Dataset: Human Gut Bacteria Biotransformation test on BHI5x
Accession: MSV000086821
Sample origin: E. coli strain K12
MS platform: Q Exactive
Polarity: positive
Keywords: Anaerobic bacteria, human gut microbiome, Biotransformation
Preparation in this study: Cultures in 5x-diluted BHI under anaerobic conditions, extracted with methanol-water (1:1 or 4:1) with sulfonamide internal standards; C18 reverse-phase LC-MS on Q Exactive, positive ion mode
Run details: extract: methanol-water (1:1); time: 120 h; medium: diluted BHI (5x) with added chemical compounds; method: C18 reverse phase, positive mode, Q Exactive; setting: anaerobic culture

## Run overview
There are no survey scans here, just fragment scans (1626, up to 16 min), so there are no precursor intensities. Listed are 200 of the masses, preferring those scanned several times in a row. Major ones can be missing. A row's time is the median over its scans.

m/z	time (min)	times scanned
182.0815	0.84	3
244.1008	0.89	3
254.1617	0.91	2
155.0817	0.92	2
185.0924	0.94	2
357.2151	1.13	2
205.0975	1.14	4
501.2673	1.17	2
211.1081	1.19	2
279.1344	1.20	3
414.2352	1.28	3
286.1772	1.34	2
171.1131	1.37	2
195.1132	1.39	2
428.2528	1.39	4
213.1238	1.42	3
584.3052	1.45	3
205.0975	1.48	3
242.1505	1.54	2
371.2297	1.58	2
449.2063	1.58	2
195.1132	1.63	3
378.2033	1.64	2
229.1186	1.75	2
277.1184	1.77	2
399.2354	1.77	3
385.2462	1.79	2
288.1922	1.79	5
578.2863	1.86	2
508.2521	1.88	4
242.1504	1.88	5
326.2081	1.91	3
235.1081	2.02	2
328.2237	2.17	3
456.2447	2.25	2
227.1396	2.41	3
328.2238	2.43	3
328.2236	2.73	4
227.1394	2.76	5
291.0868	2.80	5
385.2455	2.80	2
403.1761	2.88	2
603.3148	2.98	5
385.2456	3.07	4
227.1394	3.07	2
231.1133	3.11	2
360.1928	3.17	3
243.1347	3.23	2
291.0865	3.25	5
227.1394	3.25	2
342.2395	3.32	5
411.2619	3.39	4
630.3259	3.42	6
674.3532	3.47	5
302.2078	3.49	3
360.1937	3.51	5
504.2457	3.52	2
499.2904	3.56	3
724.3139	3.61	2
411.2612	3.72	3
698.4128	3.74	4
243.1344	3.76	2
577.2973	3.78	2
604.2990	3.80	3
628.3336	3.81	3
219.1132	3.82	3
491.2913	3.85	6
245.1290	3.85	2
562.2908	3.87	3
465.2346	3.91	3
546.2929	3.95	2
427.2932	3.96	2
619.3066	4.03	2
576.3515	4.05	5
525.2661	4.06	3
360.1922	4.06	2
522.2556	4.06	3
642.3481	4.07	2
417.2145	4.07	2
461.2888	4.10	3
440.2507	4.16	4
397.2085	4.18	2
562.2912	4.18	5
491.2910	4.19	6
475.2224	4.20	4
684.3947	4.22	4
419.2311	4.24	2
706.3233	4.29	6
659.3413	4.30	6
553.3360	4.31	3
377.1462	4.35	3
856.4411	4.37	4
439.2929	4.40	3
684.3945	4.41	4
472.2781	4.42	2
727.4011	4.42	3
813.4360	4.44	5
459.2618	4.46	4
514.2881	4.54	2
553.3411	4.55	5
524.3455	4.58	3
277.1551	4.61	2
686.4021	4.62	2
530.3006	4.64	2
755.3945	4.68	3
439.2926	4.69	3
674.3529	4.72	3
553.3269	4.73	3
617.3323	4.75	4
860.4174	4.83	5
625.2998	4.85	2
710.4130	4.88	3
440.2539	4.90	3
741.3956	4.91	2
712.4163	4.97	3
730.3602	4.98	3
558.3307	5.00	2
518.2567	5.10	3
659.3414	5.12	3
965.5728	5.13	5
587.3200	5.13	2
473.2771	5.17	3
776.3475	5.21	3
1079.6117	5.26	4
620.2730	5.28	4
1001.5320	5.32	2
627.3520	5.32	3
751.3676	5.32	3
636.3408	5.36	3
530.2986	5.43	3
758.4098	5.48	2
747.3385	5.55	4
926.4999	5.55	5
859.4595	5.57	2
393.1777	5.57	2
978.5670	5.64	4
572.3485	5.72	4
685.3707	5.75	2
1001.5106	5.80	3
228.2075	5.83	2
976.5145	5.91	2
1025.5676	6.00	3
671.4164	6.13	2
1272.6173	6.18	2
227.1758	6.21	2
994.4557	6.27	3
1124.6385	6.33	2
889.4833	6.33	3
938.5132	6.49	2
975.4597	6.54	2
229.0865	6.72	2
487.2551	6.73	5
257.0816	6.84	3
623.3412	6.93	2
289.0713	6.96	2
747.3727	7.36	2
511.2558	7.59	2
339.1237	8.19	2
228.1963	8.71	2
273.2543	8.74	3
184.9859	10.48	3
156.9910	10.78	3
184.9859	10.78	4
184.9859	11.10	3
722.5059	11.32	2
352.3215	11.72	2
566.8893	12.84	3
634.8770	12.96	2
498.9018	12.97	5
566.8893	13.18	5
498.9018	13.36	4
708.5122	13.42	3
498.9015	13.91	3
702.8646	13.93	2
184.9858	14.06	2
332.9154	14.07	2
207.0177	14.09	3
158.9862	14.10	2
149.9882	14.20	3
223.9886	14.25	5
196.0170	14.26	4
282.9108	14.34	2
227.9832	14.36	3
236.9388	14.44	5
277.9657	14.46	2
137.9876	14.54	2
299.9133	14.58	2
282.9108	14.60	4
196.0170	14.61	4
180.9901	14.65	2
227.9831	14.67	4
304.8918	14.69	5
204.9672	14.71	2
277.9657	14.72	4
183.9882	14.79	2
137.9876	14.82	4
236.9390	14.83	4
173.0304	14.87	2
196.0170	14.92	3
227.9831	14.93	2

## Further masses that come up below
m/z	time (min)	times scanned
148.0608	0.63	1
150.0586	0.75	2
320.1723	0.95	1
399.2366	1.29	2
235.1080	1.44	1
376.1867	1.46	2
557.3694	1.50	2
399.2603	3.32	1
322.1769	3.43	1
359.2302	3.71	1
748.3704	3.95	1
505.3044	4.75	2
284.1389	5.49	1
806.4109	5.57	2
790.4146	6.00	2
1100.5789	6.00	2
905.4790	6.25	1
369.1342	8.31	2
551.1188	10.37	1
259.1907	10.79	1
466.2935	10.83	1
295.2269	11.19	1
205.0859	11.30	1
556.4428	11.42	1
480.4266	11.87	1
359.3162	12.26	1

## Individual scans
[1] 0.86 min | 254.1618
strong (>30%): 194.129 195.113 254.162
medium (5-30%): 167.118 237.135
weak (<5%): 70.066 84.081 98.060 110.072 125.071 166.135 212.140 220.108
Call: Tentatively Verpacamide A, NC(N)=NCCCC1NC(=O)C2CCCN2C1=O or a related isomer (C11H19N5O2, [M+H]+). Likely class: Carboxylic acids and derivatives.
Peak formulas, by exact mass:
  254.162 = precursor
  237.135 = C11H17N4O2+ loss of NH3
  195.113 = C10H15N2O2+ loss of CH5N3
  194.129 = C10H16N3O+ loss of CH4N2O
  167.118 = C9H15N2O+ loss of C2H5N3O
  166.135 = C9H16N3+ loss of C2H4N2O2
  110.072 = C5H8N3+
  70.066 = C4H8N+

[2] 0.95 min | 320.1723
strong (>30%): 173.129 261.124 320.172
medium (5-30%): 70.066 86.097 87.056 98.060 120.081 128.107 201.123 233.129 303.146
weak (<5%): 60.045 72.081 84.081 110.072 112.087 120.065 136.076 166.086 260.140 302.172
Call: Likely N=C(N)NCCCC1NC(=O)C(Cc2ccc(O)cc2)NC1=O or a close isomer (C15H21N5O3, [M+H]+).
Peak formulas, by exact mass:
  320.172 = precursor
  303.146 = C15H19N4O3+ loss of NH3
  261.124 = C14H17N2O3+ loss of CH5N3
  260.140 = C14H18N3O2+ loss of CH4N2O
  233.129 = C13H17N2O2+ loss of C2H5N3O
  201.123 = C9H17N2O3+
  173.129 = C8H17N2O2+
  166.086 = C9H12NO2+
  136.076 = C8H10NO+
  128.107 = C7H14NO+
  120.081 = C8H10N+
  120.065 = C4H10NO3+
  112.087 = C5H10N3+
  98.060 = C5H8NO+
  87.056 = C3H7N2O+
  86.097 = C5H12N+
  84.081 = C5H10N+
  72.081 = C4H10N+
  70.066 = C4H8N+
  60.045 = C2H6NO+

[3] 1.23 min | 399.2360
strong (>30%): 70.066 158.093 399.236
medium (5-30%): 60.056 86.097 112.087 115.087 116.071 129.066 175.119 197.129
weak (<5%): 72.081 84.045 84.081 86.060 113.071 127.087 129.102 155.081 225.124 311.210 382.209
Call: [M+H]+, C17H30N6O5, CCC(C)C(NC(=O)C1CCC(=O)N1)C(=O)NC(CCCN=C(N)N)C(=O)O, Pyroglutamylisoleucylarginine [level 2] Isomers are not excluded. (Polypeptides).
Peak formulas, by exact mass:
  399.236 = precursor
  382.209 = C17H28N5O5+ loss of NH3
  225.124 = C11H17N2O3+
  197.129 = C10H17N2O2+
  175.119 = C6H15N4O2+
  158.093 = C6H12N3O2+
  129.066 = C5H9N2O2+
  116.071 = C5H10NO2+
  115.087 = C5H11N2O+
  113.071 = C5H9N2O+
  112.087 = C5H10N3+
  86.097 = C5H12N+
  84.081 = C5H10N+
  84.045 = C4H6NO+
  72.081 = C4H10N+
  70.066 = C4H8N+

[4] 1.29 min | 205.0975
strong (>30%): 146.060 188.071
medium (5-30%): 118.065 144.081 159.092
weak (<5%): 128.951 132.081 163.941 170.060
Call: [M+H]+, C11H12N2O2, NC(Cc1c[nH]c2ccccc12)C(=O)O, Tryptophan [level 2] Ambiguous: O=C(O)CNCc1c[nH]c2ccccc12 fits too. (Organoheterocyclic compounds > Indoles and derivatives).
Peak formulas, by exact mass:
  188.071 = C11H10NO2+ loss of NH3
  170.060 = C11H8NO+ loss of H2O + NH3
  159.092 = C10H11N2+ loss of CH2O2
  146.060 = C9H8NO+ loss of C2H5NO
  144.081 = C10H10N+ loss of CH3NO2
  132.081 = C9H10N+ loss of C2H3NO2
  118.065 = C8H8N+ loss of C3H5NO2

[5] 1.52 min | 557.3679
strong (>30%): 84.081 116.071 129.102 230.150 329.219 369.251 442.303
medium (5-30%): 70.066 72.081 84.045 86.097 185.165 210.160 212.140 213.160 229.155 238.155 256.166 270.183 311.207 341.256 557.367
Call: Tentatively CCC(C)C(NC(=O)C(NC(=O)C(CCCCN)NC(=O)C(N)C(C)O)C(C)C)C(=O)N1CCCC1C(=O)O or a related isomer (C26H48N6O7, [M+H]+).
Candidates for C26H48N6O7 [M+H]+, with the chance of each:
  CCC(C)C(NC(=O)C(NC(=O)C(CCCCN)NC(=O)C(N)C(C)O)C(C)C)C(=O)N1CCCC1C(=O)O 0.14
  other 0.86
Peak formulas, by exact mass:
  557.367 = precursor
  442.303 = C21H40N5O5+
  369.251 = C18H33N4O4+
  341.256 = C17H33N4O3+
  329.219 = C15H29N4O4+
  311.207 = C14H31O7+
  256.166 = C12H22N3O3+
  238.155 = C12H20N3O2+
  230.150 = C10H20N3O3+
  229.155 = C11H21N2O3+
  213.160 = C11H21N2O2+
  212.140 = C10H18N3O2+
  210.160 = C11H20N3O+
  185.165 = C10H21N2O+
  129.102 = C6H13N2O+
  116.071 = C5H10NO2+
  86.097 = C5H12N+
  84.081 = C5H10N+
  84.045 = C4H6NO+
  72.081 = C4H10N+
  70.066 = C4H8N+

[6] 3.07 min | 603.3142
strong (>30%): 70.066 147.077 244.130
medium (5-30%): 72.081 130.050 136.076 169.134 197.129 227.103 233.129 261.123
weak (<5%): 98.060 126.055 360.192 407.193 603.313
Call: Likely CC(C)C(N)C(=O)N1CCCC1C(=O)NC(Cc1ccc(O)cc1)C(=O)N1CCCC1C(=O)NC(CCC(N)=O)C(=O)O or a close isomer (C29H42N6O8, [M+H]+).
Peak formulas, by exact mass:
  603.313 = precursor
  407.193 = C19H27N4O6+
  261.123 = C14H17N2O3+
  244.130 = C10H18N3O4+
  233.129 = C13H17N2O2+
  227.103 = C10H15N2O4+
  197.129 = C10H17N2O2+
  169.134 = C9H17N2O+
  147.077 = C5H11N2O3+
  136.076 = C8H10NO+
  130.050 = C5H8NO3+
  72.081 = C4H10N+
  70.066 = C4H8N+

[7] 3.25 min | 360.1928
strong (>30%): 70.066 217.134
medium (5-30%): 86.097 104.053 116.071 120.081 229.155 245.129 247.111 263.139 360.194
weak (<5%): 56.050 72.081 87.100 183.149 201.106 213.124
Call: Likely Pro-Phe-Pro, O=C(NC(Cc1ccccc1)C(=O)N1CCCC1C(=O)O)C1CCCN1 or a close isomer (C19H25N3O4, [M+H]+).
Peak formulas, by exact mass:
  360.194 = precursor
  263.139 = C14H19N2O3+ loss of C5H7NO
  247.111 = C16H13N3+•
  245.129 = C14H17N2O2+
  229.155 = C11H21N2O3+
  217.134 = C13H17N2O+
  213.124 = C10H17N2O3+
  120.081 = C8H10N+
  116.071 = C5H10NO2+
  86.097 = C5H12N+
  70.066 = C4H8N+

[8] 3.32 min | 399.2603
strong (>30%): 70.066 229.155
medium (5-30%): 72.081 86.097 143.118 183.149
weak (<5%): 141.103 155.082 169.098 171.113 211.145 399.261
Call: Tentatively CCC(C)C(NC(=O)C1CCCN1C(=O)C(NC(=O)C(C)N)C(C)C)C(=O)O or a related isomer (C19H34N4O5, [M+H]+).
Candidates for C19H34N4O5 [M+H]+, with the chance of each:
  CCC(C)C(NC(=O)C1CCCN1C(=O)C(NC(=O)C(C)N)C(C)C)C(=O)O 0.36
  CC(C)CC(NC(=O)C1CCCN1C(=O)C(NC(=O)C(C)N)C(C)C)C(=O)O (in silico) 0.03
  other 0.61
Peak formulas, by exact mass:
  399.261 = precursor
  229.155 = C11H21N2O3+
  183.149 = C10H19N2O+
  169.098 = C8H13N2O2+
  143.118 = C7H15N2O+
  86.097 = C5H12N+
  72.081 = C4H10N+
  70.066 = C4H8N+

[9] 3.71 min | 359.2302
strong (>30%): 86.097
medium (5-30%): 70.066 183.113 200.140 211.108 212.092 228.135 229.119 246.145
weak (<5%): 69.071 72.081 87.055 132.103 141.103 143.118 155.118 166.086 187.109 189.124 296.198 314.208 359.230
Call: Tentatively Leu-Asn-Ile, CCC(C)C(NC(=O)C(CC(N)=O)NC(=O)C(N)CC(C)C)C(=O)O or a related isomer (C16H30N4O5, [M+H]+).
Candidates for C16H30N4O5 [M+H]+, with the chance of each:
  Leu-Asn-Ile, CCC(C)C(NC(=O)C(CC(N)=O)NC(=O)C(N)CC(C)C)C(=O)O 0.17
  Ile-Asn-Ile, CCC(C)C(N)C(=O)NC(CC(N)=O)C(=O)NC(C(=O)O)C(C)CC 0.12
  Ile-Asn-Leu, CCC(C)C(N)C(=O)NC(CC(N)=O)C(=O)NC(CC(C)C)C(=O)O 0.07
  Leu-Asn-Leu, CC(C)CC(N)C(=O)NC(CC(N)=O)C(=O)NC(CC(C)C)C(=O)O 0.06
  other 0.58
Peak formulas, by exact mass:
  359.230 = precursor
  246.145 = C10H20N3O4+
  229.119 = C10H17N2O4+
  228.135 = C10H18N3O3+
  212.092 = C10H14NO4+
  211.108 = C10H15N2O3+
  200.140 = C9H18N3O2+
  183.113 = C9H15N2O2+
  166.086 = C9H12NO2+
  141.103 = C7H13N2O+
  132.103 = C6H14NO2+
  87.055 = C3H7N2O+
  86.097 = C5H12N+
  70.066 = C4H8N+
  69.071 = C5H9+

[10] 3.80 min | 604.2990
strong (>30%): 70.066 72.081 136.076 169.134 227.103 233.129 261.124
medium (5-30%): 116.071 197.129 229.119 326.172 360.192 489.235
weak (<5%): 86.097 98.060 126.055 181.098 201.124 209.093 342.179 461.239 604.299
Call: Tentatively beta-casochemotide-1, CC(C)C(NC(=O)C1CCCN1C(=O)C(N)Cc1ccc(O)cc1)C(=O)NC(CCC(=O)O)C(=O)N1CCCC1C(=O)O or a related isomer (C29H41N5O9, [M+H]+).
Peak formulas, by exact mass:
  604.299 = precursor
  489.235 = C24H33N4O7+
  360.192 = C19H26N3O4+
  326.172 = C15H24N3O5+
  261.124 = C14H17N2O3+
  233.129 = C13H17N2O2+
  229.119 = C10H17N2O4+
  227.103 = C10H15N2O4+
  201.124 = C9H17N2O3+
  197.129 = C10H17N2O2+
  169.134 = C9H17N2O+
  136.076 = C8H10NO+
  116.071 = C5H10NO2+
  72.081 = C4H10N+
  70.066 = C4H8N+

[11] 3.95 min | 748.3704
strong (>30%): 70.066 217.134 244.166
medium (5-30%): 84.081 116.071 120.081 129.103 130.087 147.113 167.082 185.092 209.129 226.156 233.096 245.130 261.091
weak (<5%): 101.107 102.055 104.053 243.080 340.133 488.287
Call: Likely CSCCC(NC(=O)C(N)CCC(=O)O)C(=O)N1CCCC1C(=O)NC(Cc1ccccc1)C(=O)N1CCCC1C(=O)NC(CCCCN)C(=O)O or a close isomer (C35H53N7O9S, [M+H]+). Likely class: Polypeptides.
Peak formulas, by exact mass:
  245.130 = C14H17N2O2+
  244.166 = C11H22N3O3+
  226.156 = C11H20N3O2+
  217.134 = C13H17N2O+
  209.129 = C11H17N2O2+
  185.092 = C8H13N2O3+
  167.082 = C8H11N2O2+
  147.113 = C6H15N2O2+
  130.087 = C6H12NO2+
  129.103 = C6H13N2O+
  120.081 = C8H10N+
  116.071 = C5H10NO2+
  101.107 = C5H13N2+
  84.081 = C5H10N+
  70.066 = C4H8N+

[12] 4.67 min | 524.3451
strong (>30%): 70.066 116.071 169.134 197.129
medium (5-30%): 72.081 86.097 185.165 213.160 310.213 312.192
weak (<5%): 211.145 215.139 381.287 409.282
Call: Tentatively CC(C)CC(NC(=O)C(N)C(C)C)C(=O)N1CCCC1C(=O)NC(C(=O)N1CCCC1C(=O)O)C(C)C or a related isomer (C26H45N5O6, [M+H]+).
Peak formulas, by exact mass:
  409.282 = C21H37N4O4+
  312.192 = C15H26N3O4+
  310.213 = C16H28N3O3+
  213.160 = C11H21N2O2+
  197.129 = C10H17N2O2+
  185.165 = C10H21N2O+
  169.134 = C9H17N2O+
  116.071 = C5H10NO2+
  86.097 = C5H12N+
  72.081 = C4H10N+
  70.066 = C4H8N+

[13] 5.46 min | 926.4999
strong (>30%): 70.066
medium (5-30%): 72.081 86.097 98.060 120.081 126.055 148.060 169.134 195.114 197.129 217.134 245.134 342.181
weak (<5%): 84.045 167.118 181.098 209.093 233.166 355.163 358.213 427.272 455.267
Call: Tentatively CCC(C)C(NC(=O)C(Cc1ccccc1)NC(=O)C1CCCN1C(=O)C1CCCN1C(=O)C(N)C(C)C)C(=O)NC(CCC(N)=O)C(=O)N1CCCC1C(=O)NC(CCC(=O)O)C(=O)O or a related isomer (C45H67N9O12, [M+H]+).
Candidates for C45H67N9O12 [M+H]+, with the chance of each:
  CCC(C)C(NC(=O)C(Cc1ccccc1)NC(=O)C1CCCN1C(=O)C1CCCN1C(=O)C(N)C(C)C)C(=O)NC(CCC(N)=O)C(=O)N1CCCC1C(=O)NC(CCC(=O)O)C(=O)O 0.15
  CC(C)CC(NC(=O)C(Cc1ccccc1)NC(=O)C1CCCN1C(=O)C1CCCN1C(=O)C(N)C(C)C)C(=O)NC(CCC(N)=O)C(=O)N1CCCC1C(=O)NC(CCC(=O)O)C(=O)O (in silico) 0.04
  other 0.81
Peak formulas, by exact mass:
  342.181 = C19H24N3O3+
  245.134 = C19H17+
  217.134 = C13H17N2O+
  197.129 = C10H17N2O2+
  195.114 = C10H15N2O2+
  169.134 = C9H17N2O+
  148.060 = C5H10NO4+
  126.055 = C6H8NO2+
  120.081 = C8H10N+
  98.060 = C5H8NO+
  86.097 = C5H12N+
  72.081 = C4H10N+
  70.066 = C4H8N+

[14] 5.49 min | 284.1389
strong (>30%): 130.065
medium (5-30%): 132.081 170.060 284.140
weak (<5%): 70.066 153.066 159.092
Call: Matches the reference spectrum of cyclo(L-Trp-L-Pro). Formula C16H17N3O2, ion [M+H]+, structure O=C1C(Cc2c[nH]c3ccccc23)NC(=O)C2CCCN12. Belongs to Organic acids and derivatives > Carboxylic acids and derivatives.
Peak formulas, by exact mass:
  284.140 = precursor
  170.060 = C11H8NO+
  159.092 = C10H11N2+ tryptophan immonium
  153.066 = C7H9N2O2+ (piece *C1NC(=O)C2CCCN2C1=O)
  132.081 = C9H10N+ (piece *Cc1c[nH]c2ccccc12)
  130.065 = C9H8N+ indolylmethyl (quinolinium)
  70.066 = C4H8N+ pyrrolinium (proline/pyrrolidine immonium)

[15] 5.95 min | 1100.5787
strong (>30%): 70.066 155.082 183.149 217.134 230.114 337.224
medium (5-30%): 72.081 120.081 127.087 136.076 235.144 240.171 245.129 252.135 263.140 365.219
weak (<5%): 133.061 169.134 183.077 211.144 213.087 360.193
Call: Tentatively CCC(C)C(NC(=O)C1CCCN1C(=O)CNC(=O)C1CCCN1C(=O)C(Cc1ccccc1)NC(=O)C1CCCN1C(=O)C(Cc1ccc(O)cc1)NC(=O)C(N)C(C)C)C(=O)N1CCCC1C(=O)NC(CC(N)=O)C(=O)O or a related isomer (C55H77N11O13, [M+H]+). Likely class: Carboxylic acids and derivatives.
Peak formulas, by exact mass:
  365.219 = C18H29N4O4+
  337.224 = C17H29N4O3+
  263.140 = C14H19N2O3+
  252.135 = C12H18N3O3+
  245.129 = C14H17N2O2+
  240.171 = C12H22N3O2+
  235.144 = C13H19N2O2+
  230.114 = C9H16N3O4+
  217.134 = C13H17N2O+
  213.087 = C9H13N2O4+
  183.149 = C10H19N2O+
  155.082 = C7H11N2O2+
  136.076 = C8H10NO+
  127.087 = C6H11N2O+
  120.081 = C8H10N+
  72.081 = C4H10N+
  70.066 = C4H8N+

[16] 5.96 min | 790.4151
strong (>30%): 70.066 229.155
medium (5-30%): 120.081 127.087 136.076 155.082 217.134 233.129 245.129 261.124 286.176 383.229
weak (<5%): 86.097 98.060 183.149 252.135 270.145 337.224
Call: Tentatively CCC(C)C(NC(=O)C1CCCN1C(=O)CNC(=O)C1CCCN1C(=O)C(Cc1ccccc1)NC(=O)C1CCCN1C(=O)C(N)Cc1ccc(O)cc1)C(=O)O or a related isomer (C41H55N7O9, [M+H]+).
Peak formulas, by exact mass:
  286.176 = C13H24N3O4+
  261.124 = C14H17N2O3+
  245.129 = C14H17N2O2+
  233.129 = C13H17N2O2+
  229.155 = C11H21N2O3+
  217.134 = C13H17N2O+
  183.149 = C10H19N2O+
  155.082 = C7H11N2O2+
  136.076 = C8H10NO+
  127.087 = C6H11N2O+
  120.081 = C8H10N+
  70.066 = C4H8N+

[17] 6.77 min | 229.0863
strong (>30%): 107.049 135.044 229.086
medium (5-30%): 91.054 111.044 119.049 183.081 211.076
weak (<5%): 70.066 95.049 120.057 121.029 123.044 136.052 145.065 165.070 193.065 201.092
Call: [M+H]+ of C14H12O3, probably O=C1C=C(C=Cc2ccc(O)cc2)C=C(O)C1.
Candidates for C14H12O3 [M+H]+, with the chance of each:
  O=C1C=C(C=Cc2ccc(O)cc2)C=C(O)C1 0.75
  other 0.25
Peak formulas, by exact mass:
  229.086 = precursor
  211.076 = C14H11O2+ loss of H2O
  193.065 = C14H9O+ loss of 2 H2O
  183.081 = C13H11O+ loss of CH2O2
  165.070 = C13H9+ loss of CH2O2 + H2O
  145.065 = C10H9O+ loss of C4H4O2
  135.044 = C8H7O2+ (piece *C=CC1=CC(=O)CC(O)=C1)
  121.029 = C7H5O2+
  119.049 = C8H7O+ (piece *C=Cc1ccc(O)cc1)
  111.044 = C6H7O2+ (piece *C1=CC(=O)CC(O)=C1)
  107.049 = C7H7O+
  91.054 = C7H7+ benzyl/tropylium

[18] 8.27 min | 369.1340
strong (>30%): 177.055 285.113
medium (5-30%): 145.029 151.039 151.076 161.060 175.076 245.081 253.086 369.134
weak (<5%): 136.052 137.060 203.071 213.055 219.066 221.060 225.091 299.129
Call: curcumin, C21H20O6, [M+H]+, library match (level 2). SMILES COc1cc(C=CC(=O)CC(=O)C=Cc2ccc(O)c(OC)c2)ccc1O The spectrum does not separate it from COc1cc(C=CC(=O)C=C(O)C=Cc2ccc(O)c(OC)c2)ccc1O.
Peak formulas, by exact mass:
  369.134 = precursor
  299.129 = C18H19O4+ loss of C3H2O2
  285.113 = C17H17O4+ loss of C4H4O2
  253.086 = C16H13O3+
  245.081 = C14H13O4+
  225.091 = C15H13O2+
  221.060 = C15H9O2+
  219.066 = C12H11O4+
  213.055 = C13H9O3+
  203.071 = C12H11O3+
  177.055 = C10H9O3+
  175.076 = C11H11O2+
  161.060 = C10H9O2+
  151.076 = C9H11O2+
  151.039 = C8H7O3+
  145.029 = C9H5O2+
  137.060 = C8H9O2+

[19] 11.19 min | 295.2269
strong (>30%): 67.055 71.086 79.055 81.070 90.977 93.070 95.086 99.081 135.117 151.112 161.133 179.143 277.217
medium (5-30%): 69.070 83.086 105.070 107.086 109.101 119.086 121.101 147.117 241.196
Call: A weak lead: FA 18:3;O, C18H30O3, [M+H]+.
Peak formulas, by exact mass:
  277.217 = C18H29O2+ loss of H2O
  241.196 = C18H25+ loss of 3 H2O
  179.143 = C12H19O+
  161.133 = C12H17+
  151.112 = C10H15O+
  147.117 = C11H15+
  135.117 = C10H15+
  121.101 = C9H13+
  119.086 = C9H11+
  109.101 = C8H13+
  107.086 = C8H11+
  105.070 = C8H9+
  99.081 = C6H11O+
  95.086 = C7H11+
  93.070 = C7H9+
  83.086 = C6H11+
  81.070 = C6H9+
  79.055 = C6H7+
  71.086 = C5H11+
  69.070 = C5H9+
  67.055 = C5H7+

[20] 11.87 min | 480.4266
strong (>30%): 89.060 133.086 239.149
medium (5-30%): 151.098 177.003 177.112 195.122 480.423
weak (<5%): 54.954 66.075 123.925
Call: Tentatively 2-[2-[2-[2-(2-hexadecoxyethoxy)ethoxy]ethoxy]ethoxy]ethanol, CCCCCCCCCCCCCCCCOCCOCCOCCOCCOCCO or a related isomer (C26H54O6, [M+NH4]+). Likely class: Organooxygen compounds.
Peak formulas, by exact mass:
  480.423 = precursor
  239.149 = C10H23O6+

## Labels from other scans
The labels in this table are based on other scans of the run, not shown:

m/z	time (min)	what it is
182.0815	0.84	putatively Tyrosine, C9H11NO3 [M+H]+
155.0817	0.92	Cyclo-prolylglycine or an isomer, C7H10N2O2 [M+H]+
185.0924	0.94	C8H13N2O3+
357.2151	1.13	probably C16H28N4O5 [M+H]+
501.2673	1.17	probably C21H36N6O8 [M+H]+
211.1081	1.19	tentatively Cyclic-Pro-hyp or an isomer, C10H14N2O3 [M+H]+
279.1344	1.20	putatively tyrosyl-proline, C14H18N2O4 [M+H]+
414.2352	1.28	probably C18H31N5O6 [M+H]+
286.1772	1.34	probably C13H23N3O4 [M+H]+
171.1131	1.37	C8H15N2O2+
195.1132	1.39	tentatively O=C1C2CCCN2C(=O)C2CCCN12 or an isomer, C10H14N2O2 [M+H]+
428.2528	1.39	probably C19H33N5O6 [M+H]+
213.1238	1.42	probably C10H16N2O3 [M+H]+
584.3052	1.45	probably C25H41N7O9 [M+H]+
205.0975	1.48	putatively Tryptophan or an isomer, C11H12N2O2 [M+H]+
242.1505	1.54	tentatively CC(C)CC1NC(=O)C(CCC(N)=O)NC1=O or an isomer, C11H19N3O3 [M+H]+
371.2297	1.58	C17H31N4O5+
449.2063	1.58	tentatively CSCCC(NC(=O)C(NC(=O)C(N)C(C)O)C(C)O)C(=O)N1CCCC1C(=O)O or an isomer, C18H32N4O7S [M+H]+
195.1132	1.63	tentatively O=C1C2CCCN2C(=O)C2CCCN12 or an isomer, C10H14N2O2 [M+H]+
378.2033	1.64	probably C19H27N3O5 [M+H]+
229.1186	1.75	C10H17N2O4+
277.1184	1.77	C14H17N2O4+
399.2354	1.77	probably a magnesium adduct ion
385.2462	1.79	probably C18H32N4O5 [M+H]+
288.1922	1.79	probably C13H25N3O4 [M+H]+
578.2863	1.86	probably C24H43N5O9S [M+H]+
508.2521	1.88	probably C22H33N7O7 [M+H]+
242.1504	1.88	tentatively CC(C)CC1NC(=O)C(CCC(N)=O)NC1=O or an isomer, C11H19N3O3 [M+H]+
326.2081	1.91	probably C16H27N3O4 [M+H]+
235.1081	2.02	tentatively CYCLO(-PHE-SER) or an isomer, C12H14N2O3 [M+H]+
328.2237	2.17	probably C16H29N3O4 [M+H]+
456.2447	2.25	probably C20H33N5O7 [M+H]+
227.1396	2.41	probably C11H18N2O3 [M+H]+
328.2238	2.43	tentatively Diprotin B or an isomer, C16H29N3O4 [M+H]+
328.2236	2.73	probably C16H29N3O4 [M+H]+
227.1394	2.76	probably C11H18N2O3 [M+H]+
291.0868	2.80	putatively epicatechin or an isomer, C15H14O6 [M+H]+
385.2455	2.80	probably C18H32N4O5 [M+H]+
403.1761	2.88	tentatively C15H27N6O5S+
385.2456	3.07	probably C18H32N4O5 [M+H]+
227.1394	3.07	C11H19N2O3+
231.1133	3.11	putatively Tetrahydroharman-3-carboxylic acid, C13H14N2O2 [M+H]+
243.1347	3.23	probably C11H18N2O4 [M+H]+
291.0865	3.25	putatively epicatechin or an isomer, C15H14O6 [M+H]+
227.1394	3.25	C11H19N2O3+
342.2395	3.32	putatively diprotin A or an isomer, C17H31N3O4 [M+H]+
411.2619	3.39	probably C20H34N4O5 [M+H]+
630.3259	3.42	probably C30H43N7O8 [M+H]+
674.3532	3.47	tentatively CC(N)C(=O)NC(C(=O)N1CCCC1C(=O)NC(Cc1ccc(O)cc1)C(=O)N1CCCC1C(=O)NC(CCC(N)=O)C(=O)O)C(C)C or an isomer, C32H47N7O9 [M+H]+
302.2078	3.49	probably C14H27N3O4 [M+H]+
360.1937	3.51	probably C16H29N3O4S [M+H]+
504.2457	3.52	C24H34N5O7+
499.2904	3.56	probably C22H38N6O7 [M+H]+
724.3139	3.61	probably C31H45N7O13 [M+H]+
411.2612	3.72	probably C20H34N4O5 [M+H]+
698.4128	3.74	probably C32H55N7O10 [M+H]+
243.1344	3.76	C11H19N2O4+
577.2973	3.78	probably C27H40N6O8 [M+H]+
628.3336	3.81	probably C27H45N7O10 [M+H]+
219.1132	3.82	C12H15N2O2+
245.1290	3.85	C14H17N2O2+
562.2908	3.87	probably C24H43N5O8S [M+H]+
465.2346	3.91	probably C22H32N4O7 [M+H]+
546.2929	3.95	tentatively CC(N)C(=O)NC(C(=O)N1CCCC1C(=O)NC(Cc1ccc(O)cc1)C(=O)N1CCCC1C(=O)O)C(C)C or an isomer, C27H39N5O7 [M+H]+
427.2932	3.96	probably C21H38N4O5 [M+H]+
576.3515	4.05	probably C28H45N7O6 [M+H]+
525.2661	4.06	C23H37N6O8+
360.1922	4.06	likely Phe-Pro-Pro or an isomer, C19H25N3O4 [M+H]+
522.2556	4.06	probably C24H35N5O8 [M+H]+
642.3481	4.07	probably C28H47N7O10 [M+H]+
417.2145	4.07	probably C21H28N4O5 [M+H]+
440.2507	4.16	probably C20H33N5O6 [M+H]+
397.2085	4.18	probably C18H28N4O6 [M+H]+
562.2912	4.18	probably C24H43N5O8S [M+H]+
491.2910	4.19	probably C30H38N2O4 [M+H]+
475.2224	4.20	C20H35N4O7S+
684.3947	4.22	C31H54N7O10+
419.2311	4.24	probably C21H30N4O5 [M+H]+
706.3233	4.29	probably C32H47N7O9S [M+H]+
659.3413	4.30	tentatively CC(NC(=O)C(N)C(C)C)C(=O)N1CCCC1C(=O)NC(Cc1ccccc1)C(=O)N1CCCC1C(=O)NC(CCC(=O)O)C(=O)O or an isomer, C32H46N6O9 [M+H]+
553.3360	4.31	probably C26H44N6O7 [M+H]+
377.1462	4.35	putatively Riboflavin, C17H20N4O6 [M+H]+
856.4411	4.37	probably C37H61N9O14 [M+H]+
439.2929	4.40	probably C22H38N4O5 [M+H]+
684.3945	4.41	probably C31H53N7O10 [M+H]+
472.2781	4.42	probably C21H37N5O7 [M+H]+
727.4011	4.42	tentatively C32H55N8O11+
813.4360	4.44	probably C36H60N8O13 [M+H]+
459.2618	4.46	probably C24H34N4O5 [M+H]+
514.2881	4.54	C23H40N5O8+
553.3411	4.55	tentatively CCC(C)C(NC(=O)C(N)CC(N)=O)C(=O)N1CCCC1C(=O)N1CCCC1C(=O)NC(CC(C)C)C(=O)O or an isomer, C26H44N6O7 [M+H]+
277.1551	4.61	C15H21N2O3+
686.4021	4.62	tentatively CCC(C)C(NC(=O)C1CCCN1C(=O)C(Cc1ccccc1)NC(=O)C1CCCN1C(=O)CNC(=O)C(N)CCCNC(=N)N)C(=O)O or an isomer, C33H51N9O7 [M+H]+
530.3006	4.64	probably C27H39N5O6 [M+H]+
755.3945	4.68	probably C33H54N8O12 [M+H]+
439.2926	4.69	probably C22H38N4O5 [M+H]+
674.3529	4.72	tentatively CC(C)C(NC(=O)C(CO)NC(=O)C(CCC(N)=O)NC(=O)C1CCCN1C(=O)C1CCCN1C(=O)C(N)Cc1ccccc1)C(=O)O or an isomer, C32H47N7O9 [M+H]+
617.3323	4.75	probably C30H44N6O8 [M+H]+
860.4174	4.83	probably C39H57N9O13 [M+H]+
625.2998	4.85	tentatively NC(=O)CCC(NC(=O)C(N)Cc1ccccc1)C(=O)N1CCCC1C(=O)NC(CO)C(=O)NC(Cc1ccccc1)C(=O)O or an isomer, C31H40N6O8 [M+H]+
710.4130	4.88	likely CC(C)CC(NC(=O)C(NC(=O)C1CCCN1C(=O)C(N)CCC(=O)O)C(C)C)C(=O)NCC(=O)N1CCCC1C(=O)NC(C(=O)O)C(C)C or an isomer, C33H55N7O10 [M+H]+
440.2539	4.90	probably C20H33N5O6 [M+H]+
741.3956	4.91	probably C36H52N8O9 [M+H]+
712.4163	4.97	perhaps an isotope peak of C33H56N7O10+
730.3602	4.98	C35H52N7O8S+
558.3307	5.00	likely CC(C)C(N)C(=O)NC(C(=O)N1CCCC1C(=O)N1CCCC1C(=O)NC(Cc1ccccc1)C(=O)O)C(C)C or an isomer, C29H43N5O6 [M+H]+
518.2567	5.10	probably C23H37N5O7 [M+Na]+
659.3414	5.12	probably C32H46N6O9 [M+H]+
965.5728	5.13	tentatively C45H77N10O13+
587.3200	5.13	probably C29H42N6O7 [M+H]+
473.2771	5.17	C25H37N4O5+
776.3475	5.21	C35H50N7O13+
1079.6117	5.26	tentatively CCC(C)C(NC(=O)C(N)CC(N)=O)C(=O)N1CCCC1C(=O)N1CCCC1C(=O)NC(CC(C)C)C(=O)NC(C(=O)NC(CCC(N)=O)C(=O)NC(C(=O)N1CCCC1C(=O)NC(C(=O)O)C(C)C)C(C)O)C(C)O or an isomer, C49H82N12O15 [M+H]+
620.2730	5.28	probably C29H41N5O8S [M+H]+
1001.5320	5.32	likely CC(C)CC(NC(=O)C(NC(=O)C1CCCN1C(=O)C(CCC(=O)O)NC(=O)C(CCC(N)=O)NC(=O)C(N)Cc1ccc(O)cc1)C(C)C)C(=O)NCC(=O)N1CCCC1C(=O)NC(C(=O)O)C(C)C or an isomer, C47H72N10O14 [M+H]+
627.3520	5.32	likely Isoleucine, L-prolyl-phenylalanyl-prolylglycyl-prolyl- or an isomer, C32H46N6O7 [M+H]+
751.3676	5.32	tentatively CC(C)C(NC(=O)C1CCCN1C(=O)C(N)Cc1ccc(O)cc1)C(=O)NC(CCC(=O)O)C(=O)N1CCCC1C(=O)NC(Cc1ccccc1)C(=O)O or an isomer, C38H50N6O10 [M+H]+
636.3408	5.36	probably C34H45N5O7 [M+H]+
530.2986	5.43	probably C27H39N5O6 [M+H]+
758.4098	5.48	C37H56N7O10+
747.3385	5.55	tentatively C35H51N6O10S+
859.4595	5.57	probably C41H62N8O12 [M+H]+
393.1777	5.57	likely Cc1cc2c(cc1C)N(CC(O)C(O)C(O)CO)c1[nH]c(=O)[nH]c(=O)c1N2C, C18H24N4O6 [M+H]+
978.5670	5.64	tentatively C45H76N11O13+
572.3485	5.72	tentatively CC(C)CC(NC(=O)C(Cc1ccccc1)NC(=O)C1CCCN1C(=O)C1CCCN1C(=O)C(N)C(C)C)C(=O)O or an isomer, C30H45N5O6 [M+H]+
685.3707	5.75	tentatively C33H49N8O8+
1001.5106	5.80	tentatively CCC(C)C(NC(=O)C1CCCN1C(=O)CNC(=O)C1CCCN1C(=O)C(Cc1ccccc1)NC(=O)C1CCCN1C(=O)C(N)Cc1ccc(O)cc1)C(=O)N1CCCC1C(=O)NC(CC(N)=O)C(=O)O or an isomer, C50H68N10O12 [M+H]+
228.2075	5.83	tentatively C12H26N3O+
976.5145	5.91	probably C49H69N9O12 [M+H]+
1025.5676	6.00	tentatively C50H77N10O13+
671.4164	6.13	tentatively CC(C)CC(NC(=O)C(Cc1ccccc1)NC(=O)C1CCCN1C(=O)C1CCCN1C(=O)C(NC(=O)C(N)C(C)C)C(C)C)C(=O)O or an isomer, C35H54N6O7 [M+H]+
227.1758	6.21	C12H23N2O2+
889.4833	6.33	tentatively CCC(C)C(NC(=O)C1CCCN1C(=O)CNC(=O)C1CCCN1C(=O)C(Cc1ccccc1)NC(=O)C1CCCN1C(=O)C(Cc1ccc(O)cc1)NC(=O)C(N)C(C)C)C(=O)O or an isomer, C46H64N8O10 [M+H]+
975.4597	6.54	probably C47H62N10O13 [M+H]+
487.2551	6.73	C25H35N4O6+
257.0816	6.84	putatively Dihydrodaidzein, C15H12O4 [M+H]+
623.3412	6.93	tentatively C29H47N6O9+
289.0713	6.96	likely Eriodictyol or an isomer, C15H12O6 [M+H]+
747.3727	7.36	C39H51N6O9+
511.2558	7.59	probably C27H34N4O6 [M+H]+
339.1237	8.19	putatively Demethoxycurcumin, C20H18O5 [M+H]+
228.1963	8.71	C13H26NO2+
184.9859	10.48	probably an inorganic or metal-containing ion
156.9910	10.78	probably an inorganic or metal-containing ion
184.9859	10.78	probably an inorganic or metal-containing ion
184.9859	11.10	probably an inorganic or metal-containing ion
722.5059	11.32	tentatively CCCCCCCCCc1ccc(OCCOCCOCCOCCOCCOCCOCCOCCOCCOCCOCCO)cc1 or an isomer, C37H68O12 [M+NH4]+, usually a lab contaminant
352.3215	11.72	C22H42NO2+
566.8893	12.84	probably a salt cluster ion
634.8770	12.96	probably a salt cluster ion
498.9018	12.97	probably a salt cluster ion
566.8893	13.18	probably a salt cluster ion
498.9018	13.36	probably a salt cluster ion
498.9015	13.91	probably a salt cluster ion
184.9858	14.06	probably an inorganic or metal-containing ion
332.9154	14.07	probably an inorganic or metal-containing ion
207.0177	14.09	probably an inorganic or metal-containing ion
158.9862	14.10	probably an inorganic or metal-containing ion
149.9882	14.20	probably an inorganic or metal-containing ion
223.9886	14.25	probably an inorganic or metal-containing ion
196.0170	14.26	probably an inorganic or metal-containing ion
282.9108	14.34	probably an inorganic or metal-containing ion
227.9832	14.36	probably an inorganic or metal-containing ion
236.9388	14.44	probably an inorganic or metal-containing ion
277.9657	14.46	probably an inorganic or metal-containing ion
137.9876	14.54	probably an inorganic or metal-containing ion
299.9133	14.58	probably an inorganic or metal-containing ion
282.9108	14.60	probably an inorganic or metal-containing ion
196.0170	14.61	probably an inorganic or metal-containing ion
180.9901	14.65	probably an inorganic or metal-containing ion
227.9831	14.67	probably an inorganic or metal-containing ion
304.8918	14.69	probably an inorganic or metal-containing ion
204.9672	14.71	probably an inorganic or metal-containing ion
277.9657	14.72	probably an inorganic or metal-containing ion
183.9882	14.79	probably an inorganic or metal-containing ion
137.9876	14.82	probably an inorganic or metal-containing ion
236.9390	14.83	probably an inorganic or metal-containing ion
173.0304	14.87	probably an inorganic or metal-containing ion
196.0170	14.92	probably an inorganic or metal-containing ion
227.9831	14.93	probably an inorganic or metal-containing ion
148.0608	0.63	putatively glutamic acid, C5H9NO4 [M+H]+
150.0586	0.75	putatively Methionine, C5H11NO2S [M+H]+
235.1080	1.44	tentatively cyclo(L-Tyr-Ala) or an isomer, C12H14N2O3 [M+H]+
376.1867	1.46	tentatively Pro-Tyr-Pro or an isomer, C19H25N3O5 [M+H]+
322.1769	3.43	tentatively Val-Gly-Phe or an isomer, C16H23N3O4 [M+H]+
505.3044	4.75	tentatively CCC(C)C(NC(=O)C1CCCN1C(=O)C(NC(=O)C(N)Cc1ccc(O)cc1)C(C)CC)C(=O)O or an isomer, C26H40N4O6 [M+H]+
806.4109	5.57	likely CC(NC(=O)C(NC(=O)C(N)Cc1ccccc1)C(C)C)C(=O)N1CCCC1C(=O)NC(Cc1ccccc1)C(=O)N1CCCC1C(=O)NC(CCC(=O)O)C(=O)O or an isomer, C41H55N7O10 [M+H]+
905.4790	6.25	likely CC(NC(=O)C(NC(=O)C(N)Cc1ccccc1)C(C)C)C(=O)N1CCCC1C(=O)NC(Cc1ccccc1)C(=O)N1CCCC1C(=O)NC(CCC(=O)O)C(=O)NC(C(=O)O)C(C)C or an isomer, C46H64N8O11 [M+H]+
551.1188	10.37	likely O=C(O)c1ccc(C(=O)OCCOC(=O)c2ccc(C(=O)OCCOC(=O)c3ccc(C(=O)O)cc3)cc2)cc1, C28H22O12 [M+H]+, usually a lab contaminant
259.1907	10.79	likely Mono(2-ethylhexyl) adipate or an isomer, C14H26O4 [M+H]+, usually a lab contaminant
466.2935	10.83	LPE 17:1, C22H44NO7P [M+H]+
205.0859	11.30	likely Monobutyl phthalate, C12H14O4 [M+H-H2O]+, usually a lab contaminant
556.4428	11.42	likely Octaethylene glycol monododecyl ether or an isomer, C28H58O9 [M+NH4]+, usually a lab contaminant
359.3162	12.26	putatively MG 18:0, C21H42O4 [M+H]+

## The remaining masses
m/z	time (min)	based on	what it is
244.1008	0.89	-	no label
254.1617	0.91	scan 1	tentatively Verpacamide A or an isomer, C11H19N5O2 [M+H]+
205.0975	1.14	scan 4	putatively Tryptophan or an isomer, C11H12N2O2 [M+H]+
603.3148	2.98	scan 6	likely CC(C)C(N)C(=O)N1CCCC1C(=O)NC(Cc1ccc(O)cc1)C(=O)N1CCCC1C(=O)NC(CCC(N)=O)C(=O)O or an isomer, C29H42N6O8 [M+H]+
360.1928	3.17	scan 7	likely Pro-Phe-Pro or an isomer, C19H25N3O4 [M+H]+
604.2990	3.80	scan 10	tentatively beta-casochemotide-1 or an isomer, C29H41N5O9 [M+H]+
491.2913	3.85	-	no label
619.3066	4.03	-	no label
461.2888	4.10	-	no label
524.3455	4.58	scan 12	tentatively CC(C)CC(NC(=O)C(N)C(C)C)C(=O)N1CCCC1C(=O)NC(C(=O)N1CCCC1C(=O)O)C(C)C or an isomer, C26H45N5O6 [M+H]+
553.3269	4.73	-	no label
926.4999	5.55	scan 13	tentatively CCC(C)C(NC(=O)C(Cc1ccccc1)NC(=O)C1CCCN1C(=O)C1CCCN1C(=O)C(N)C(C)C)C(=O)NC(CCC(N)=O)C(=O)N1CCCC1C(=O)NC(CCC(=O)O)C(=O)O or an isomer, C45H67N9O12 [M+H]+
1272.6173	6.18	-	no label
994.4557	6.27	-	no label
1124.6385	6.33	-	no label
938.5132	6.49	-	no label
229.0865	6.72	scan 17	likely O=C1C=C(C=Cc2ccc(O)cc2)C=C(O)C1, C14H12O3 [M+H]+
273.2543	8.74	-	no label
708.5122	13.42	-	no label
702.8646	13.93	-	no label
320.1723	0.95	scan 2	likely N=C(N)NCCCC1NC(=O)C(Cc2ccc(O)cc2)NC1=O or an isomer, C15H21N5O3 [M+H]+
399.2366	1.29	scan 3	putatively Pyroglutamylisoleucylarginine or an isomer, C17H30N6O5 [M+H]+
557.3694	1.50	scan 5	tentatively CCC(C)C(NC(=O)C(NC(=O)C(CCCCN)NC(=O)C(N)C(C)O)C(C)C)C(=O)N1CCCC1C(=O)O or an isomer, C26H48N6O7 [M+H]+
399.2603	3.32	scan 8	tentatively CCC(C)C(NC(=O)C1CCCN1C(=O)C(NC(=O)C(C)N)C(C)C)C(=O)O or an isomer, C19H34N4O5 [M+H]+
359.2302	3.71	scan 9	tentatively Leu-Asn-Ile or an isomer, C16H30N4O5 [M+H]+
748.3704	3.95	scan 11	likely CSCCC(NC(=O)C(N)CCC(=O)O)C(=O)N1CCCC1C(=O)NC(Cc1ccccc1)C(=O)N1CCCC1C(=O)NC(CCCCN)C(=O)O or an isomer, C35H53N7O9S [M+H]+
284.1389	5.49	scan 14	putatively cyclo(L-Trp-L-Pro), C16H17N3O2 [M+H]+
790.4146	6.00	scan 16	tentatively CCC(C)C(NC(=O)C1CCCN1C(=O)CNC(=O)C1CCCN1C(=O)C(Cc1ccccc1)NC(=O)C1CCCN1C(=O)C(N)Cc1ccc(O)cc1)C(=O)O or an isomer, C41H55N7O9 [M+H]+
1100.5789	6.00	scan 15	tentatively CCC(C)C(NC(=O)C1CCCN1C(=O)CNC(=O)C1CCCN1C(=O)C(Cc1ccccc1)NC(=O)C1CCCN1C(=O)C(Cc1ccc(O)cc1)NC(=O)C(N)C(C)C)C(=O)N1CCCC1C(=O)NC(CC(N)=O)C(=O)O or an isomer, C55H77N11O13 [M+H]+
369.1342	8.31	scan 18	putatively curcumin or an isomer, C21H20O6 [M+H]+
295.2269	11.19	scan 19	tentatively FA 18:3;O, C18H30O3 [M+H]+
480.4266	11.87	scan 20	tentatively 2-[2-[2-[2-(2-hexadecoxyethoxy)ethoxy]ethoxy]ethoxy]ethanol or an isomer, C26H54O6 [M+NH4]+, usually a lab contaminant

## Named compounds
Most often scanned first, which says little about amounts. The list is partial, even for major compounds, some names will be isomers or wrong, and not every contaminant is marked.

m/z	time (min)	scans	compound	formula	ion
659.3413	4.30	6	tentatively CC(NC(=O)C(N)C(C)C)C(=O)N1CCCC1C(=O)NC(Cc1ccccc1)C(=O)N1CCCC1C(=O)NC(CCC(=O)O)C(=O)O or an isomer	C32H46N6O9	[M+H]+
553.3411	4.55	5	tentatively CCC(C)C(NC(=O)C(N)CC(N)=O)C(=O)N1CCCC1C(=O)N1CCCC1C(=O)NC(CC(C)C)C(=O)O or an isomer	C26H44N6O7	[M+H]+
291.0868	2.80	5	putatively epicatechin or an isomer	C15H14O6	[M+H]+
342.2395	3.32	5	putatively diprotin A or an isomer	C17H31N3O4	[M+H]+
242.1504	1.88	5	tentatively CC(C)CC1NC(=O)C(CCC(N)=O)NC1=O or an isomer	C11H19N3O3	[M+H]+
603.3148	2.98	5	likely CC(C)C(N)C(=O)N1CCCC1C(=O)NC(Cc1ccc(O)cc1)C(=O)N1CCCC1C(=O)NC(CCC(N)=O)C(=O)O or an isomer	C29H42N6O8	[M+H]+
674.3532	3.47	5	tentatively CC(N)C(=O)NC(C(=O)N1CCCC1C(=O)NC(Cc1ccc(O)cc1)C(=O)N1CCCC1C(=O)NC(CCC(N)=O)C(=O)O)C(C)C or an isomer	C32H47N7O9	[M+H]+
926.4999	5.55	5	tentatively CCC(C)C(NC(=O)C(Cc1ccccc1)NC(=O)C1CCCN1C(=O)C1CCCN1C(=O)C(N)C(C)C)C(=O)NC(CCC(N)=O)C(=O)N1CCCC1C(=O)NC(CCC(=O)O)C(=O)O or an isomer	C45H67N9O12	[M+H]+
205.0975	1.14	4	putatively Tryptophan or an isomer	C11H12N2O2	[M+H]+
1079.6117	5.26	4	tentatively CCC(C)C(NC(=O)C(N)CC(N)=O)C(=O)N1CCCC1C(=O)N1CCCC1C(=O)NC(CC(C)C)C(=O)NC(C(=O)NC(CCC(N)=O)C(=O)NC(C(=O)N1CCCC1C(=O)NC(C(=O)O)C(C)C)C(C)O)C(C)O or an isomer	C49H82N12O15	[M+H]+
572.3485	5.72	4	tentatively CC(C)CC(NC(=O)C(Cc1ccccc1)NC(=O)C1CCCN1C(=O)C1CCCN1C(=O)C(N)C(C)C)C(=O)O or an isomer	C30H45N5O6	[M+H]+
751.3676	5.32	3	tentatively CC(C)C(NC(=O)C1CCCN1C(=O)C(N)Cc1ccc(O)cc1)C(=O)NC(CCC(=O)O)C(=O)N1CCCC1C(=O)NC(Cc1ccccc1)C(=O)O or an isomer	C38H50N6O10	[M+H]+
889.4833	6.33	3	tentatively CCC(C)C(NC(=O)C1CCCN1C(=O)CNC(=O)C1CCCN1C(=O)C(Cc1ccccc1)NC(=O)C1CCCN1C(=O)C(Cc1ccc(O)cc1)NC(=O)C(N)C(C)C)C(=O)O or an isomer	C46H64N8O10	[M+H]+
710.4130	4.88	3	likely CC(C)CC(NC(=O)C(NC(=O)C1CCCN1C(=O)C(N)CCC(=O)O)C(C)C)C(=O)NCC(=O)N1CCCC1C(=O)NC(C(=O)O)C(C)C or an isomer	C33H55N7O10	[M+H]+
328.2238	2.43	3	tentatively Diprotin B or an isomer	C16H29N3O4	[M+H]+
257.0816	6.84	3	putatively Dihydrodaidzein	C15H12O4	[M+H]+
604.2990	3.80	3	tentatively beta-casochemotide-1 or an isomer	C29H41N5O9	[M+H]+
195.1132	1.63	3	tentatively O=C1C2CCCN2C(=O)C2CCCN12 or an isomer	C10H14N2O2	[M+H]+
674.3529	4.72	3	tentatively CC(C)C(NC(=O)C(CO)NC(=O)C(CCC(N)=O)NC(=O)C1CCCN1C(=O)C1CCCN1C(=O)C(N)Cc1ccccc1)C(=O)O or an isomer	C32H47N7O9	[M+H]+
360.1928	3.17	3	likely Pro-Phe-Pro or an isomer	C19H25N3O4	[M+H]+
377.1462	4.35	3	putatively Riboflavin	C17H20N4O6	[M+H]+
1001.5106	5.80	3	tentatively CCC(C)C(NC(=O)C1CCCN1C(=O)CNC(=O)C1CCCN1C(=O)C(Cc1ccccc1)NC(=O)C1CCCN1C(=O)C(N)Cc1ccc(O)cc1)C(=O)N1CCCC1C(=O)NC(CC(N)=O)C(=O)O or an isomer	C50H68N10O12	[M+H]+
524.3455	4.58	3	tentatively CC(C)CC(NC(=O)C(N)C(C)C)C(=O)N1CCCC1C(=O)NC(C(=O)N1CCCC1C(=O)O)C(C)C or an isomer	C26H45N5O6	[M+H]+
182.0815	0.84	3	putatively Tyrosine	C9H11NO3	[M+H]+
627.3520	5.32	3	likely Isoleucine, L-prolyl-phenylalanyl-prolylglycyl-prolyl- or an isomer	C32H46N6O7	[M+H]+
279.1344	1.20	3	putatively tyrosyl-proline	C14H18N2O4	[M+H]+
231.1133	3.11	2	putatively Tetrahydroharman-3-carboxylic acid	C13H14N2O2	[M+H]+
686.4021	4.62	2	tentatively CCC(C)C(NC(=O)C1CCCN1C(=O)C(Cc1ccccc1)NC(=O)C1CCCN1C(=O)CNC(=O)C(N)CCCNC(=N)N)C(=O)O or an isomer	C33H51N9O7	[M+H]+
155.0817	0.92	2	Cyclo-prolylglycine or an isomer	C7H10N2O2	[M+H]+
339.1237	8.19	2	putatively Demethoxycurcumin	C20H18O5	[M+H]+
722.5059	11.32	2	tentatively CCCCCCCCCc1ccc(OCCOCCOCCOCCOCCOCCOCCOCCOCCOCCOCCO)cc1 or an isomer, usually a lab contaminant	C37H68O12	[M+NH4]+
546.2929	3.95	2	tentatively CC(N)C(=O)NC(C(=O)N1CCCC1C(=O)NC(Cc1ccc(O)cc1)C(=O)N1CCCC1C(=O)O)C(C)C or an isomer	C27H39N5O7	[M+H]+
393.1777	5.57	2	likely Cc1cc2c(cc1C)N(CC(O)C(O)C(O)CO)c1[nH]c(=O)[nH]c(=O)c1N2C	C18H24N4O6	[M+H]+
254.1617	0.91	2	tentatively Verpacamide A or an isomer	C11H19N5O2	[M+H]+
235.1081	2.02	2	tentatively CYCLO(-PHE-SER) or an isomer	C12H14N2O3	[M+H]+
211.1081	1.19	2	tentatively Cyclic-Pro-hyp or an isomer	C10H14N2O3	[M+H]+
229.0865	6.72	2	likely O=C1C=C(C=Cc2ccc(O)cc2)C=C(O)C1	C14H12O3	[M+H]+
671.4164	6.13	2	tentatively CC(C)CC(NC(=O)C(Cc1ccccc1)NC(=O)C1CCCN1C(=O)C1CCCN1C(=O)C(NC(=O)C(N)C(C)C)C(C)C)C(=O)O or an isomer	C35H54N6O7	[M+H]+
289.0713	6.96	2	likely Eriodictyol or an isomer	C15H12O6	[M+H]+
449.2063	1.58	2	tentatively CSCCC(NC(=O)C(NC(=O)C(N)C(C)O)C(C)O)C(=O)N1CCCC1C(=O)O or an isomer	C18H32N4O7S	[M+H]+
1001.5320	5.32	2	likely CC(C)CC(NC(=O)C(NC(=O)C1CCCN1C(=O)C(CCC(=O)O)NC(=O)C(CCC(N)=O)NC(=O)C(N)Cc1ccc(O)cc1)C(C)C)C(=O)NCC(=O)N1CCCC1C(=O)NC(C(=O)O)C(C)C or an isomer	C47H72N10O14	[M+H]+
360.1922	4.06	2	likely Phe-Pro-Pro or an isomer	C19H25N3O4	[M+H]+
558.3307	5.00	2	likely CC(C)C(N)C(=O)NC(C(=O)N1CCCC1C(=O)N1CCCC1C(=O)NC(Cc1ccccc1)C(=O)O)C(C)C or an isomer	C29H43N5O6	[M+H]+
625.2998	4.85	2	tentatively NC(=O)CCC(NC(=O)C(N)Cc1ccccc1)C(=O)N1CCCC1C(=O)NC(CO)C(=O)NC(Cc1ccccc1)C(=O)O or an isomer	C31H40N6O8	[M+H]+
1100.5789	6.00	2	tentatively CCC(C)C(NC(=O)C1CCCN1C(=O)CNC(=O)C1CCCN1C(=O)C(Cc1ccccc1)NC(=O)C1CCCN1C(=O)C(Cc1ccc(O)cc1)NC(=O)C(N)C(C)C)C(=O)N1CCCC1C(=O)NC(CC(N)=O)C(=O)O or an isomer	C55H77N11O13	[M+H]+
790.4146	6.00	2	tentatively CCC(C)C(NC(=O)C1CCCN1C(=O)CNC(=O)C1CCCN1C(=O)C(Cc1ccccc1)NC(=O)C1CCCN1C(=O)C(N)Cc1ccc(O)cc1)C(=O)O or an isomer	C41H55N7O9	[M+H]+
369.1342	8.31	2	putatively curcumin or an isomer	C21H20O6	[M+H]+
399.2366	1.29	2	putatively Pyroglutamylisoleucylarginine or an isomer	C17H30N6O5	[M+H]+
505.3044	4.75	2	tentatively CCC(C)C(NC(=O)C1CCCN1C(=O)C(NC(=O)C(N)Cc1ccc(O)cc1)C(C)CC)C(=O)O or an isomer	C26H40N4O6	[M+H]+
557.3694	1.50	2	tentatively CCC(C)C(NC(=O)C(NC(=O)C(CCCCN)NC(=O)C(N)C(C)O)C(C)C)C(=O)N1CCCC1C(=O)O or an isomer	C26H48N6O7	[M+H]+
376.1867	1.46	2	tentatively Pro-Tyr-Pro or an isomer	C19H25N3O5	[M+H]+
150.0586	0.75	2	putatively Methionine	C5H11NO2S	[M+H]+
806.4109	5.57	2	likely CC(NC(=O)C(NC(=O)C(N)Cc1ccccc1)C(C)C)C(=O)N1CCCC1C(=O)NC(Cc1ccccc1)C(=O)N1CCCC1C(=O)NC(CCC(=O)O)C(=O)O or an isomer	C41H55N7O10	[M+H]+
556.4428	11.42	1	likely Octaethylene glycol monododecyl ether or an isomer, usually a lab contaminant	C28H58O9	[M+NH4]+
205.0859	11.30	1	likely Monobutyl phthalate, usually a lab contaminant	C12H14O4	[M+H-H2O]+
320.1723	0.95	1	likely N=C(N)NCCCC1NC(=O)C(Cc2ccc(O)cc2)NC1=O or an isomer	C15H21N5O3	[M+H]+
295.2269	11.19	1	tentatively FA 18:3;O	C18H30O3	[M+H]+
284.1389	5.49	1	putatively cyclo(L-Trp-L-Pro)	C16H17N3O2	[M+H]+
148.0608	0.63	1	putatively glutamic acid	C5H9NO4	[M+H]+
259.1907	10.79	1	likely Mono(2-ethylhexyl) adipate or an isomer, usually a lab contaminant	C14H26O4	[M+H]+
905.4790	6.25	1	likely CC(NC(=O)C(NC(=O)C(N)Cc1ccccc1)C(C)C)C(=O)N1CCCC1C(=O)NC(Cc1ccccc1)C(=O)N1CCCC1C(=O)NC(CCC(=O)O)C(=O)NC(C(=O)O)C(C)C or an isomer	C46H64N8O11	[M+H]+
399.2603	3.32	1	tentatively CCC(C)C(NC(=O)C1CCCN1C(=O)C(NC(=O)C(C)N)C(C)C)C(=O)O or an isomer	C19H34N4O5	[M+H]+
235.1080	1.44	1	tentatively cyclo(L-Tyr-Ala) or an isomer	C12H14N2O3	[M+H]+
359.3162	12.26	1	putatively MG 18:0	C21H42O4	[M+H]+
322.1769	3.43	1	tentatively Val-Gly-Phe or an isomer	C16H23N3O4	[M+H]+
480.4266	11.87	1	tentatively 2-[2-[2-[2-(2-hexadecoxyethoxy)ethoxy]ethoxy]ethoxy]ethanol or an isomer, usually a lab contaminant	C26H54O6	[M+NH4]+
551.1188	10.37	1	likely O=C(O)c1ccc(C(=O)OCCOC(=O)c2ccc(C(=O)OCCOC(=O)c3ccc(C(=O)O)cc3)cc2)cc1, usually a lab contaminant	C28H22O12	[M+H]+
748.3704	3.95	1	likely CSCCC(NC(=O)C(N)CCC(=O)O)C(=O)N1CCCC1C(=O)NC(Cc1ccccc1)C(=O)N1CCCC1C(=O)NC(CCCCN)C(=O)O or an isomer	C35H53N7O9S	[M+H]+
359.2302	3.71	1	tentatively Leu-Asn-Ile or an isomer	C16H30N4O5	[M+H]+
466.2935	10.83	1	LPE 17:1	C22H44NO7P	[M+H]+